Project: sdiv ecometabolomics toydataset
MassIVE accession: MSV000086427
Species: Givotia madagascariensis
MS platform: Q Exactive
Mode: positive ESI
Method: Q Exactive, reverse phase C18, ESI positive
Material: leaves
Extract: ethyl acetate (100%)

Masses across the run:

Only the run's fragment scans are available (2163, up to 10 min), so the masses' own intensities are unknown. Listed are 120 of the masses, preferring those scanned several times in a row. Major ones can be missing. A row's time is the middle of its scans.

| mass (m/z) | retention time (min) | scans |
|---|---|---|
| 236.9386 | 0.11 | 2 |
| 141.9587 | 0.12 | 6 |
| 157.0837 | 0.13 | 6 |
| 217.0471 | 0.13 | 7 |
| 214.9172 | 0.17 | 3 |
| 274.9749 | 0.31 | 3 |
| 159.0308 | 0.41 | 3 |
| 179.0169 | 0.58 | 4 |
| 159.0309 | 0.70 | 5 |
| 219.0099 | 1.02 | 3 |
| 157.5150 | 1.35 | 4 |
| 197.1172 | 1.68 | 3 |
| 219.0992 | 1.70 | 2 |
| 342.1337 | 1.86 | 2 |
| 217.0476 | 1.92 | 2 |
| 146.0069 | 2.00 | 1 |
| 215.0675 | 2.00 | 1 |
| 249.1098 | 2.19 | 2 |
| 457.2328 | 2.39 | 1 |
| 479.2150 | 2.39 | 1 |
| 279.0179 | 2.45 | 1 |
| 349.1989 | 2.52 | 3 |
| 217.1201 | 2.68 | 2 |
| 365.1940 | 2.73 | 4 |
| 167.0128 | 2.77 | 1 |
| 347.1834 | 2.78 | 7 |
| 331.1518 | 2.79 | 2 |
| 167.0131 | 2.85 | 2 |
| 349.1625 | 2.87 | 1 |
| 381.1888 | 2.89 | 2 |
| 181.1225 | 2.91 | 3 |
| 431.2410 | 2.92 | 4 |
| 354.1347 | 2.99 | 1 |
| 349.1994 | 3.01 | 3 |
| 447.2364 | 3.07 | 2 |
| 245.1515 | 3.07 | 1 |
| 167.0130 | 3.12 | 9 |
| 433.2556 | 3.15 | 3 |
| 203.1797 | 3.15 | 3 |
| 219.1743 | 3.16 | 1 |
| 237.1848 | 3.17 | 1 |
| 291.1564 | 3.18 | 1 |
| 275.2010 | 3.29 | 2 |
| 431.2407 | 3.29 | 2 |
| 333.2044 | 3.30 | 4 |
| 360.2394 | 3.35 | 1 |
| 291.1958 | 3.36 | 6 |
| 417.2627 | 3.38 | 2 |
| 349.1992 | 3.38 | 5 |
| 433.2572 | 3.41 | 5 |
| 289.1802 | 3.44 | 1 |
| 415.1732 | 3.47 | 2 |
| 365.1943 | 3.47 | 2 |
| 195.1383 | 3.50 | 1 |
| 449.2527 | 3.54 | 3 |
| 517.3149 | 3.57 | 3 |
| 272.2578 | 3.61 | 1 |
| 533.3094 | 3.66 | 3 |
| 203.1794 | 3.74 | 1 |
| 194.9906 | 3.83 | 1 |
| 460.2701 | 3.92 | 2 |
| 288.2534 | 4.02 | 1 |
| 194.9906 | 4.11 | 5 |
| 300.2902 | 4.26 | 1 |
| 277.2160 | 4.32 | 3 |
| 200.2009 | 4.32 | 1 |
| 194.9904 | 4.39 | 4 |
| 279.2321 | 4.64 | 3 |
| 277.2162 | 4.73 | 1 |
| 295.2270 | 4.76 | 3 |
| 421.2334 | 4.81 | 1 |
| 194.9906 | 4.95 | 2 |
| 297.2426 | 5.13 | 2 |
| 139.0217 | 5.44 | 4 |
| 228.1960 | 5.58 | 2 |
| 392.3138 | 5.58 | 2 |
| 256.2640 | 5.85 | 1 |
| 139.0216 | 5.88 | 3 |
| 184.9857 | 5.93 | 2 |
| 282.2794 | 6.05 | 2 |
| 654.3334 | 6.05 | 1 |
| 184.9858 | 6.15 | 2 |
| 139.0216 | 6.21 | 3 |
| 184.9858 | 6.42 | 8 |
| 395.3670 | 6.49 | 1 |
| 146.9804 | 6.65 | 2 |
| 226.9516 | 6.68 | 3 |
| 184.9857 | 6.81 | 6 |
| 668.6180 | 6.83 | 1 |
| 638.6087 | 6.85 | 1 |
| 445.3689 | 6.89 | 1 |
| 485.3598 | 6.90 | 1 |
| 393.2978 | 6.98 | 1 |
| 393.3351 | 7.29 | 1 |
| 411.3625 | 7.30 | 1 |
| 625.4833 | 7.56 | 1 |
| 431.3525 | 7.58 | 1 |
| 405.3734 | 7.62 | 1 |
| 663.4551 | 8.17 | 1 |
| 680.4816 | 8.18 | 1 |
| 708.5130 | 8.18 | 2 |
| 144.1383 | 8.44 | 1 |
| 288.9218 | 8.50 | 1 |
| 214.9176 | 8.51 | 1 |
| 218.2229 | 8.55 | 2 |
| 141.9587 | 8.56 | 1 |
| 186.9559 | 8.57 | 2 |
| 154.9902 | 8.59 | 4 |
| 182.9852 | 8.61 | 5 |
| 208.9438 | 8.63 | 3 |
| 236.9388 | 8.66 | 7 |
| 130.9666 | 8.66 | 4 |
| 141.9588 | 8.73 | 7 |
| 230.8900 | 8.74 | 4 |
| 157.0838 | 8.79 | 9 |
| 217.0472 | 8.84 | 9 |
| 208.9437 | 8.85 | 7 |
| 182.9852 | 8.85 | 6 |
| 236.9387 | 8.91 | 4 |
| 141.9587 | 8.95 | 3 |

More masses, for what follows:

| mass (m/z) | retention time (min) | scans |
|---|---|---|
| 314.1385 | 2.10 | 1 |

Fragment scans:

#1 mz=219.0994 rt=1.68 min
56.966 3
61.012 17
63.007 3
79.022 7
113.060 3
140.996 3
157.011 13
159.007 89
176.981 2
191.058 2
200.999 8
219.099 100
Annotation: Likely formula C11H16O3 ([M+Na]+, ion C11H16NaO3+).

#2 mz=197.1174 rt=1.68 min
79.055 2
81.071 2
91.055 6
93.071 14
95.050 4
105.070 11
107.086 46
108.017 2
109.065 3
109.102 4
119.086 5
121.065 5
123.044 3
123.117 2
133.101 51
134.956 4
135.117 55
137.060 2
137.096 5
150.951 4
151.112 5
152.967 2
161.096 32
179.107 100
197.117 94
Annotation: Appears at about the same time as scan 1, and together they fit one molecule, C11H16O3, as [M+Na]+ there and [M+H]+ here. [M+H]+ of Loliolide (C11H16O3); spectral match. CC1(C)CC(O)CC2(C)OC(=O)C=C12.
Peak assignments: 79.055 C6H7+ | 81.071 C6H9+ | 91.055 C7H7+ | 93.071 C7H9+ | 95.050 C6H7O+ | 105.070 C8H9+ | 107.086 C8H11+ | 109.065 C7H9O+ | 109.102 C8H13+ | 119.086 C9H11+ | 121.065 C8H9O+ | 123.044 C7H7O2+ | 123.117 C9H15+ | 133.101 C10H13+ | 135.117 C10H15+ | 137.060 C8H9O2+ | 137.096 C9H13O+ | 151.112 C10H15O+ | 161.096 C11H13O+ | 179.107 C11H15O2+ | 197.117 precursor

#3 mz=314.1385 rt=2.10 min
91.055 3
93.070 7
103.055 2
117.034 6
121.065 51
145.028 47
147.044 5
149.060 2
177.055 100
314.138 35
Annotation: [M+H]+ of feruloyltyramine (C18H19NO4); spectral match. COc1cc(C=CC(=O)NCCc2ccc(O)cc2)ccc1O.
Peak assignments: 91.055 C7H7+ benzyl/tropylium | 93.070 C7H9+ | 103.055 C8H7+ | 117.034 C8H5O+ | 121.065 C8H9O+ (piece *CCc1ccc(O)cc1) | 145.028 C9H5O2+ | 147.044 C9H7O2+ coumaroyl acylium | 149.060 C9H9O2+ (piece *C=Cc1ccc(O)c(OC)c1) | 177.055 C10H9O3+ feruloyl acylium | 314.138 precursor

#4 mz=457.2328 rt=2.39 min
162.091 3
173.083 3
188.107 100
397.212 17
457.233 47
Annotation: Vindoline, C25H32N2O6, [M+H]+, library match (level 2). SMILES CCC12C=CCN3CCC4(c5ccc(OC)cc5N(C)C4C(O)(C(=O)OC)C1OC(C)=O)C32.
Peak assignments: 188.107 C12H14NO+ | 457.233 precursor

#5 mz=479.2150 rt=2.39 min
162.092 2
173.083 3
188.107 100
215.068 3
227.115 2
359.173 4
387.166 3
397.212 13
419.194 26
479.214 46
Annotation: Appears at about the same time as scan 4, and together they fit one molecule, C25H32N2O6, as [M+H]+ there and [M+Na]+ here. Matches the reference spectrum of Vindoline. Formula C25H32N2O6, ion [M+Na]+, structure CCC12C=CCN3CCC4(c5ccc(OC)cc5N(C)C4C(O)(C(=O)OC)C1OC(C)=O)C32.
Peak assignments: 188.107 C12H14NO+ | 359.173 C21H24N2NaO2+ | 397.212 C21H30N2NaO4+ | 479.214 precursor

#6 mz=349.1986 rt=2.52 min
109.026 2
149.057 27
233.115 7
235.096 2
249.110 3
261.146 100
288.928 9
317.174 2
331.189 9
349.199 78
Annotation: Likely formula C18H30O5 ([M+Na]+, ion C18H30NaO5+). (p = 0.97).
Peak assignments: 149.057 C7H10NaO2+ | 233.115 C12H18NaO3+ | 261.146 C14H22NaO3+ | 331.189 C18H28NaO4+ | 349.199 precursor

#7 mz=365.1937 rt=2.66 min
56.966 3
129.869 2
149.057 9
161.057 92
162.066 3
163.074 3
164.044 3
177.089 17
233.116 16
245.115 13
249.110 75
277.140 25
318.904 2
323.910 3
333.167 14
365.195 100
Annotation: Likely formula C18H30O6 ([M+Na]+, ion C18H30NaO6+). A better scan would help confirm this. (p = 0.90).
Peak assignments: 149.057 C7H10NaO2+ | 161.057 C8H10NaO2+ | 177.089 C9H14NaO2+ | 233.116 C12H18NaO3+ | 245.115 C13H18NaO3+ | 249.110 C12H18NaO4+ | 333.167 C17H26NaO5+ | 365.195 precursor

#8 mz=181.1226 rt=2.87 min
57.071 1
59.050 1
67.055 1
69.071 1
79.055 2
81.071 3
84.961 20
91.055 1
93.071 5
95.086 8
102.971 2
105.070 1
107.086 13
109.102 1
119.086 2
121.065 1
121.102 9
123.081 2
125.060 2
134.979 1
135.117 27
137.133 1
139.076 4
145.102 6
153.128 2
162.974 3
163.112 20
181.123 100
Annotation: Dihydroactinidiolide, C11H16O2, [M+H]+, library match (level 2). SMILES C1(C)(C)CCCC2(C)OC(=O)C=C12.
Peak assignments: 57.071 C4H9+ | 59.050 C3H7O+ | 67.055 C5H7+ | 69.071 C5H9+ | 79.055 C6H7+ | 81.071 C6H9+ | 91.055 C7H7+ | 93.071 C7H9+ | 95.086 C7H11+ | 105.070 C8H9+ | 107.086 C8H11+ | 109.102 C8H13+ | 119.086 C9H11+ | 121.065 C8H9O+ | 121.102 C9H13+ | 123.081 C8H11O+ | 125.060 C7H9O2+ | 135.117 C10H15+ | 137.133 C10H17+ | 139.076 C8H11O2+ | 145.102 C11H13+ | 153.128 C10H17O+ | 163.112 C11H15O+ | 181.123 precursor

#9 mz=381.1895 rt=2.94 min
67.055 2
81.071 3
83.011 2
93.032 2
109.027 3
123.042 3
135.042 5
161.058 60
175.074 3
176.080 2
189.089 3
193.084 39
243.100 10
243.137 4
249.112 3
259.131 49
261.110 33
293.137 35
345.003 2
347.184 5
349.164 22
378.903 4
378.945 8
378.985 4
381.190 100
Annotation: Likely formula C18H30O7 ([M+Na]+, ion C18H30NaO7+). A better scan would help confirm this. (p = 0.83).
Peak assignments: 81.071 C6H9+ | 109.027 C4H6NaO2+ | 123.042 C5H8NaO2+ | 135.042 C6H8NaO2+ | 161.058 C8H10NaO2+ | 175.074 C9H12NaO2+ | 189.089 C10H14NaO2+ | 193.084 C9H14NaO3+ | 243.137 C14H20NaO2+ | 249.112 C12H18NaO4+ | 259.131 C14H20NaO3+ | 261.110 C13H18NaO4+ | 293.137 C14H22NaO5+ | 349.164 C17H26NaO6+ | 381.190 precursor

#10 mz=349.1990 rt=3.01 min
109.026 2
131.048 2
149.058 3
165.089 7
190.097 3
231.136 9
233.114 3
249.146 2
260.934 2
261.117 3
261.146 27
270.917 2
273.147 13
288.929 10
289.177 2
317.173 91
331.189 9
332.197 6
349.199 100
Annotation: Likely formula C18H30O5 ([M+Na]+, ion C18H30NaO5+). (p = 0.97).
Peak assignments: 165.089 C8H14NaO2+ | 231.136 C13H20NaO2+ | 261.146 C14H22NaO3+ | 273.147 C15H22NaO3+ | 317.173 C17H26NaO4+ | 331.189 C18H28NaO4+ | 349.199 precursor

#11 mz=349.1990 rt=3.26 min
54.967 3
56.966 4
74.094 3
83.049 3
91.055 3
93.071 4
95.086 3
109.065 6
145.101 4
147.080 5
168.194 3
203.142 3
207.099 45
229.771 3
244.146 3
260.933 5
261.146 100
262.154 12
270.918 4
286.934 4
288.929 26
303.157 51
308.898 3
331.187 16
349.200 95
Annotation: Likely formula C18H30O5 ([M+Na]+, ion C18H30NaO5+). (p = 0.97).
Peak assignments: 93.071 C7H9+ | 109.065 C7H9O+ | 145.101 C11H13+ | 207.099 C10H16NaO3+ | 261.146 C14H22NaO3+ | 303.157 C16H24NaO4+ | 349.200 precursor

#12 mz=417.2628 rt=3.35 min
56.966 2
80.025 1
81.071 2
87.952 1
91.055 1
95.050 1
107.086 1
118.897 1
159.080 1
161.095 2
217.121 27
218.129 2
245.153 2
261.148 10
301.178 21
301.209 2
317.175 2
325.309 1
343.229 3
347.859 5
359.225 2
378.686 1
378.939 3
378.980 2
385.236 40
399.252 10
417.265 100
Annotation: Likely formula C23H38O5 ([M+Na]+, ion C23H38NaO5+). (p = 0.83).
Ranked candidates for C23H38O5 [M+Na]+: Gemeprost, CCCCC(C)(C)C(O)C=CC1C(O)CC(=O)C1CCCCC=CC(=O)OC (0.23) | CCC=C(C)C=C(C)C(O)C(C)C12OC3C(C)C(CC)(OC(O)(C3C)C1C)O2 (0.10) | not listed (0.67)
Peak assignments: 81.071 C6H9+ | 161.095 C9H14NaO+ | 217.121 C12H18NaO2+ | 245.153 C14H22NaO2+ | 261.148 C14H22NaO3+ | 301.178 C17H26NaO3+ | 317.175 C17H26NaO4+ | 343.229 C22H31O3+ | 385.236 C22H34NaO4+ | 399.252 C23H36NaO4+ | 417.265 precursor

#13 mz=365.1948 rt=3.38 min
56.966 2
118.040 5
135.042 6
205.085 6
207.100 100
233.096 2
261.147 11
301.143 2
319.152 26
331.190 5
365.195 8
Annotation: Likely formula C18H30O6 ([M+Na]+, ion C18H30NaO6+). (p = 0.96).
Peak assignments: 135.042 C6H8NaO2+ | 205.085 C10H14NaO3+ | 207.100 C10H16NaO3+ | 261.147 C14H22NaO3+ | 319.152 C16H24NaO5+ | 365.195 precursor

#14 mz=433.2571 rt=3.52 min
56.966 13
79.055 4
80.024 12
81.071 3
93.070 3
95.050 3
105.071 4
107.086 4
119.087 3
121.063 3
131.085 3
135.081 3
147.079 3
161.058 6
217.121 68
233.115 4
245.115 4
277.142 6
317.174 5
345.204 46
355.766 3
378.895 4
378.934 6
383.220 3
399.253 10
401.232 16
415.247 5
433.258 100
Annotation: Likely formula C23H38O6 ([M+Na]+, ion C23H38NaO6+). (p = 0.92).
Peak assignments: 79.055 C6H7+ | 81.071 C6H9+ | 93.070 C7H9+ | 95.050 C6H7O+ | 105.071 C8H9+ | 107.086 C8H11+ | 119.087 C9H11+ | 135.081 C9H11O+ | 147.079 C8H12NaO+ | 161.058 C8H10NaO2+ | 217.121 C12H18NaO2+ | 233.115 C12H18NaO3+ | 245.115 C13H18NaO3+ | 277.142 C14H22NaO4+ | 317.174 C17H26NaO4+ | 345.204 C19H30NaO4+ | 401.232 C22H34NaO5+ | 415.247 C23H36NaO5+ | 433.258 precursor

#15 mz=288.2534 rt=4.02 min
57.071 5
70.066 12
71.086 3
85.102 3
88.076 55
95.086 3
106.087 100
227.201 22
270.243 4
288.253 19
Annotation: Level 2: Lauryl diethanolamide | C16H33NO3 | [M+H]+ | C(CCCC)CCCCCCC(=O)N(CCO)CCO The spectrum does not place double bonds or branches.
Peak assignments: 57.071 C4H9+ | 70.066 C4H8N+ | 71.086 C5H11+ | 85.102 C6H13+ | 88.076 C4H10NO+ | 95.086 C7H11+ | 106.087 C4H12NO2+ | 227.201 C14H27O2+ | 270.243 C16H32NO2+ | 288.253 precursor

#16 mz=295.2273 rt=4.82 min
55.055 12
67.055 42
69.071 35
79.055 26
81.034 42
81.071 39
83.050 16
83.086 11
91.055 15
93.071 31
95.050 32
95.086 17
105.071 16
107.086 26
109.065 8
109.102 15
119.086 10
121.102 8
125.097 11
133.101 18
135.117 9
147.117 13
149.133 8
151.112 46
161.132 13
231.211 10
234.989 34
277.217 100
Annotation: Tentatively the lipid FA 18:3;O (C18H30O3, [M+H]+). (p = 0.55).
Peak assignments: 55.055 C4H7+ | 67.055 C5H7+ | 69.071 C5H9+ | 79.055 C6H7+ | 81.034 C5H5O+ | 81.071 C6H9+ | 83.050 C5H7O+ | 83.086 C6H11+ | 91.055 C7H7+ | 93.071 C7H9+ | 95.050 C6H7O+ | 95.086 C7H11+ | 105.071 C8H9+ | 107.086 C8H11+ | 109.065 C7H9O+ | 109.102 C8H13+ | 119.086 C9H11+ | 121.102 C9H13+ | 125.097 C8H13O+ | 133.101 C10H13+ | 135.117 C10H15+ | 147.117 C11H15+ | 149.133 C11H17+ | 151.112 C10H15O+ | 161.132 C12H17+ | 231.211 C17H27+ | 277.217 C18H29O2+

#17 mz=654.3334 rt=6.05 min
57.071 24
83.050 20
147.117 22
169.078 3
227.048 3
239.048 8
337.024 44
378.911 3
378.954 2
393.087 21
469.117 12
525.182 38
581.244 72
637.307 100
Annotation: Tentatively CC(C)(C)c1ccc(OP2(=O)OCC3(CO2)COP(=O)(Oc2ccc(C(C)(C)C)cc2C(C)(C)C)OC3)c(C(C)(C)C)c1 (C33H50O8P2, [M+NH4]+). (p = 0.51).
Ranked candidates for C33H50O8P2 [M+NH4]+: CC(C)(C)c1ccc(OP2(=O)OCC3(CO2)COP(=O)(Oc2ccc(C(C)(C)C)cc2C(C)(C)C)OC3)c(C(C)(C)C)c1 (0.51) | not listed (0.49)
Peak assignments: 57.071 C4H9+ | 83.050 C5H7O+ | 147.117 C11H15+ | 239.048 C11H12O4P+ | 337.024 C11H15O8P2+ | 393.087 C15H23O8P2+ | 469.117 C21H27O8P2+ | 525.182 C25H35O8P2+ | 581.244 C29H43O8P2+ | 637.307 C33H51O8P2+

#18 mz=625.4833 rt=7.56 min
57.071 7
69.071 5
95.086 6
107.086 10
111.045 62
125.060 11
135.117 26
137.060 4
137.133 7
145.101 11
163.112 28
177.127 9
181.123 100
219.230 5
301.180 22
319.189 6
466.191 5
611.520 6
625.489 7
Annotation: Likely formula C40H64O5 ([M+H]+, ion C40H65O5+). (p = 0.78). Likely class: Prenol lipids. A better scan would help confirm this.
Peak assignments: 57.071 C4H9+ | 69.071 C5H9+ | 95.086 C7H11+ | 107.086 C8H11+ | 111.045 C6H7O2+ | 125.060 C7H9O2+ | 135.117 C10H15+ | 137.060 C8H9O2+ | 137.133 C10H17+ | 145.101 C11H13+ | 163.112 C11H15O+ | 177.127 C12H17O+ | 181.123 C11H17O2+ | 301.180 C19H25O3+ | 625.489 precursor

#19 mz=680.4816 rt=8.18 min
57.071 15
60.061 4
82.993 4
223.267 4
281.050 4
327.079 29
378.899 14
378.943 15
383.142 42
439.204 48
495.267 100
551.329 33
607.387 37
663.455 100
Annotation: Likely Tris(2,4-di-tert-butylphenyl)phosphate, CC(C)(C)c1ccc(OP(=O)(Oc2ccc(C(C)(C)C)cc2C(C)(C)C)Oc2ccc(C(C)(C)C)cc2C(C)(C)C)c(C(C)(C)C)c1 (C42H63O4P, [M+NH4]+). (p = 0.83). Likely class: Organic phosphoric acids and derivatives.
Ranked candidates for C42H63O4P [M+NH4]+: Tris(2,4-di-tert-butylphenyl)phosphate, CC(C)(C)c1ccc(OP(=O)(Oc2ccc(C(C)(C)C)cc2C(C)(C)C)Oc2ccc(C(C)(C)C)cc2C(C)(C)C)c(C(C)(C)C)c1 (0.83) | not listed (0.17)
Peak assignments: 57.071 C4H9+ (piece *C(C)(C)C) | 327.079 C18H16O4P+ | 383.142 C22H24O4P+ | 439.204 C26H32O4P+ | 495.267 C30H40O4P+ | 551.329 C34H48O4P+ | 663.455 C42H64O4P+

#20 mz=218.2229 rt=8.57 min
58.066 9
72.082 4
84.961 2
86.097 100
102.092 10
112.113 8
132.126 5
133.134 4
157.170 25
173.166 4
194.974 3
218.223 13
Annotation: Likely formula C11H27N3O ([M+H]+, ion C11H28N3O+). (p = 0.91).
Peak assignments: 58.066 C3H8N+ | 86.097 C5H12N+ | 102.092 C5H12NO+ | 112.113 C7H14N+ | 157.170 C9H21N2+ | 218.223 precursor

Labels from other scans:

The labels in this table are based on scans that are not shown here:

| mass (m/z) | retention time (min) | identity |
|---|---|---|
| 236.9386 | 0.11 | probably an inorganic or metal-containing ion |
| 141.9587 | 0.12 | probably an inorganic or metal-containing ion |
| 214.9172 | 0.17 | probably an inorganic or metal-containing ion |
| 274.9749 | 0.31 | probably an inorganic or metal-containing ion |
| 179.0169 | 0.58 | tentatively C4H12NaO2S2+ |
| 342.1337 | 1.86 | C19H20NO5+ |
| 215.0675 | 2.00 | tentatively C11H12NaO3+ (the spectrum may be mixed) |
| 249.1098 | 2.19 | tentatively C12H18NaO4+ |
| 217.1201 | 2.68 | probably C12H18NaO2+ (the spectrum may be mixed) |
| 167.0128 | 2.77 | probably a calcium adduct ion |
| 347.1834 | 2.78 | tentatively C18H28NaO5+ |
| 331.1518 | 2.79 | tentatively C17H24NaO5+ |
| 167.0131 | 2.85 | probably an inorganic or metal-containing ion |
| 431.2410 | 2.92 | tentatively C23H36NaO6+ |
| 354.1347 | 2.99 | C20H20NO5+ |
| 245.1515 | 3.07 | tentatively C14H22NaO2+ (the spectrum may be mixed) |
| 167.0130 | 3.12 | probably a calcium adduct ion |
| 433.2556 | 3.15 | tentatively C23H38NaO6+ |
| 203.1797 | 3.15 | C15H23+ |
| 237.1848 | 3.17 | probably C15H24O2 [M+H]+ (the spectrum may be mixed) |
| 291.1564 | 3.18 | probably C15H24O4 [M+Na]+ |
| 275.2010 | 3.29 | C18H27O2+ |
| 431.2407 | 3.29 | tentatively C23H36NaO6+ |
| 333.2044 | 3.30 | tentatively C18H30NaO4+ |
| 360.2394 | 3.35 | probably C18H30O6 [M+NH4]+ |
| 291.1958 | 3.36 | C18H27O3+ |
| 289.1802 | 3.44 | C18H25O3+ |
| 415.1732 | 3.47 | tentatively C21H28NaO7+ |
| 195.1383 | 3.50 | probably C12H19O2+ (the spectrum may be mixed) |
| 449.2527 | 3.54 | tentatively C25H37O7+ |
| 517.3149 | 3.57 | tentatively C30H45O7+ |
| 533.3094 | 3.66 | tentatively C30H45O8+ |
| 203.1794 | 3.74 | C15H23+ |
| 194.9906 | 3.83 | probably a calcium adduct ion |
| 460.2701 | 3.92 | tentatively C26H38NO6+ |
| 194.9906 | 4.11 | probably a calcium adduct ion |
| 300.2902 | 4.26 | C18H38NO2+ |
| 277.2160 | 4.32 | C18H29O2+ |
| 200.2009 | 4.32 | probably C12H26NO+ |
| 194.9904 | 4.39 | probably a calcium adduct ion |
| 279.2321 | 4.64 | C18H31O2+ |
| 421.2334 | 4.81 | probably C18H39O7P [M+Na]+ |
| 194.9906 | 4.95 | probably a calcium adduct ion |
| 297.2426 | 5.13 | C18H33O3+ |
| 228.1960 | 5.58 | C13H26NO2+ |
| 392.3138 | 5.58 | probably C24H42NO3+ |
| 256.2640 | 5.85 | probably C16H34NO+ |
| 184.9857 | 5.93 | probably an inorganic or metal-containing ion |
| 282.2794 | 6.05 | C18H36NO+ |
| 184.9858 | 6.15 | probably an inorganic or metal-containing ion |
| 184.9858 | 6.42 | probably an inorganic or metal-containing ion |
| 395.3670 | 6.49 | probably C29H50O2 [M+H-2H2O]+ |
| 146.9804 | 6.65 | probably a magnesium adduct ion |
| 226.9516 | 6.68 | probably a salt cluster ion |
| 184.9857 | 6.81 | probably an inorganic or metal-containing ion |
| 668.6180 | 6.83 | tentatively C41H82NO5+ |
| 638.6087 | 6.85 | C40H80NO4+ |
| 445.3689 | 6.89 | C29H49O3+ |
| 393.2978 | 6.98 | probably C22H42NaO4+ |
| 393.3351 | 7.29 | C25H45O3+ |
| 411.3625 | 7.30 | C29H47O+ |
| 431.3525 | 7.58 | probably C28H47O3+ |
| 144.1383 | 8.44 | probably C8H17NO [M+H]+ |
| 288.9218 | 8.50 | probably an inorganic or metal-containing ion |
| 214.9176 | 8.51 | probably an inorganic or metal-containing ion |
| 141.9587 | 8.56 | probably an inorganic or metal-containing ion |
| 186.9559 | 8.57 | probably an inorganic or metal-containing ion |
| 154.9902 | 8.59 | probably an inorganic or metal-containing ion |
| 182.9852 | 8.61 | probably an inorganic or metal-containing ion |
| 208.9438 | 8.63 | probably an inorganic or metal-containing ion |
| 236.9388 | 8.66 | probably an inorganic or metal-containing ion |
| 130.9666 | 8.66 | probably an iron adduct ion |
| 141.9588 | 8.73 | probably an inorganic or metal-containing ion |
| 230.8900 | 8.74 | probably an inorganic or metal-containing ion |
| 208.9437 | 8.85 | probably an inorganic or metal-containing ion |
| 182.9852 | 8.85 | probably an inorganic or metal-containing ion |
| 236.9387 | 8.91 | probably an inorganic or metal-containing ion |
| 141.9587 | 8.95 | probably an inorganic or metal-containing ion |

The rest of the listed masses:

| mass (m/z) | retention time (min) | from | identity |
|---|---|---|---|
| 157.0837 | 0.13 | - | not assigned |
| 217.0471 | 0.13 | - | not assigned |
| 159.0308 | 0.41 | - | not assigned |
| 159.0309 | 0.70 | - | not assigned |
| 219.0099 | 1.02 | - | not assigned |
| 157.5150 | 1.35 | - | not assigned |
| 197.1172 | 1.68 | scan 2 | putatively Loliolide, C11H16O3 [M+H]+ |
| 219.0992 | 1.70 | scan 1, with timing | probably [M+Na]+ of the molecule that gives 197.1172 (putatively Loliolide) |
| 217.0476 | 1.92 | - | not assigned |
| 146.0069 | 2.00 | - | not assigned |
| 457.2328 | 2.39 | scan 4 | putatively Vindoline, C25H32N2O6 [M+H]+ |
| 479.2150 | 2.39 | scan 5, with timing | probably [M+Na]+ of the molecule that gives 457.2328 (putatively Vindoline) |
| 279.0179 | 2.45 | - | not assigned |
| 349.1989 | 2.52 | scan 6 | probably C18H30O5 [M+Na]+ |
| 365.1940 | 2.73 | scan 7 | probably C18H30O6 [M+Na]+ |
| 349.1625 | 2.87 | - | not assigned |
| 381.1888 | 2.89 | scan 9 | probably C18H30O7 [M+Na]+ |
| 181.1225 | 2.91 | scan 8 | putatively Dihydroactinidiolide, C11H16O2 [M+H]+ |
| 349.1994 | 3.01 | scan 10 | probably C18H30O5 [M+Na]+ |
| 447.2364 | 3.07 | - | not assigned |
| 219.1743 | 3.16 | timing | probably [M+H-H2O]+ of the molecule that gives 237.1848 (C15H24O2) |
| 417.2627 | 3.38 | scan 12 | probably C23H38O5 [M+Na]+ |
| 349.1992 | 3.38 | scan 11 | probably C18H30O5 [M+Na]+ |
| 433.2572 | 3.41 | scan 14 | probably C23H38O6 [M+Na]+ |
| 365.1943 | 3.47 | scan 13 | probably C18H30O6 [M+Na]+ |
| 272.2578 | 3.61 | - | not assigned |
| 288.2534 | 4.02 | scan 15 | putatively Lauryl diethanolamide or an isomer, C16H33NO3 [M+H]+, usually a lab contaminant |
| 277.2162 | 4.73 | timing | probably [M+H-H2O]+ of the molecule that gives 295.2270 (tentatively FA 18:3;O) |
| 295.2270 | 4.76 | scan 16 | tentatively FA 18:3;O, C18H30O3 [M+H]+ |
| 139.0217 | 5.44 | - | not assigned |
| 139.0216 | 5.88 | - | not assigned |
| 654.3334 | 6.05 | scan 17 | tentatively CC(C)(C)c1ccc(OP2(=O)OCC3(CO2)COP(=O)(Oc2ccc(C(C)(C)C)cc2C(C)(C)C)OC3)c(C(C)(C)C)c1, C33H50O8P2 [M+NH4]+, usually a lab contaminant |
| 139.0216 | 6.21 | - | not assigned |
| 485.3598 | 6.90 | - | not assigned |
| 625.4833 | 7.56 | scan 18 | probably C40H64O5 [M+H]+ |
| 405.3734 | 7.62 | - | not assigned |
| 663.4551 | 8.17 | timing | probably [M+H]+ of the molecule that gives 680.4816 (likely Tris(2,4-di-tert-butylphenyl)phosphate), usually a lab contaminant |
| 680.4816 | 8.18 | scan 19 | likely Tris(2,4-di-tert-butylphenyl)phosphate, C42H63O4P [M+NH4]+, usually a lab contaminant |
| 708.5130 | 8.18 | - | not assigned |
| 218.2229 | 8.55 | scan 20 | probably C11H27N3O [M+H]+ |
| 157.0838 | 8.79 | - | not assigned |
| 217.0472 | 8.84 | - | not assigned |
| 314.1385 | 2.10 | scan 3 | putatively feruloyltyramine, C18H19NO4 [M+H]+ |

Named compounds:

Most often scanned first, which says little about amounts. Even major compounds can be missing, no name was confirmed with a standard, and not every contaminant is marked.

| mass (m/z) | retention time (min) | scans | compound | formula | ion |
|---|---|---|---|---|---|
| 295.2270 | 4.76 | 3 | tentatively FA 18:3;O | C18H30O3 | [M+H]+ |
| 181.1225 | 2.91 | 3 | putatively Dihydroactinidiolide | C11H16O2 | [M+H]+ |
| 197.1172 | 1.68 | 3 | putatively Loliolide | C11H16O3 | [M+H]+ |
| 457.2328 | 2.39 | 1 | putatively Vindoline | C25H32N2O6 | [M+H]+ |
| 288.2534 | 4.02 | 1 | putatively Lauryl diethanolamide or an isomer, usually a lab contaminant | C16H33NO3 | [M+H]+ |
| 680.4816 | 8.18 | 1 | likely Tris(2,4-di-tert-butylphenyl)phosphate, usually a lab contaminant | C42H63O4P | [M+NH4]+ |
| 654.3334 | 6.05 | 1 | tentatively CC(C)(C)c1ccc(OP2(=O)OCC3(CO2)COP(=O)(Oc2ccc(C(C)(C)C)cc2C(C)(C)C)OC3)c(C(C)(C)C)c1, usually a lab contaminant | C33H50O8P2 | [M+NH4]+ |
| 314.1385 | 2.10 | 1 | putatively feruloyltyramine | C18H19NO4 | [M+H]+ |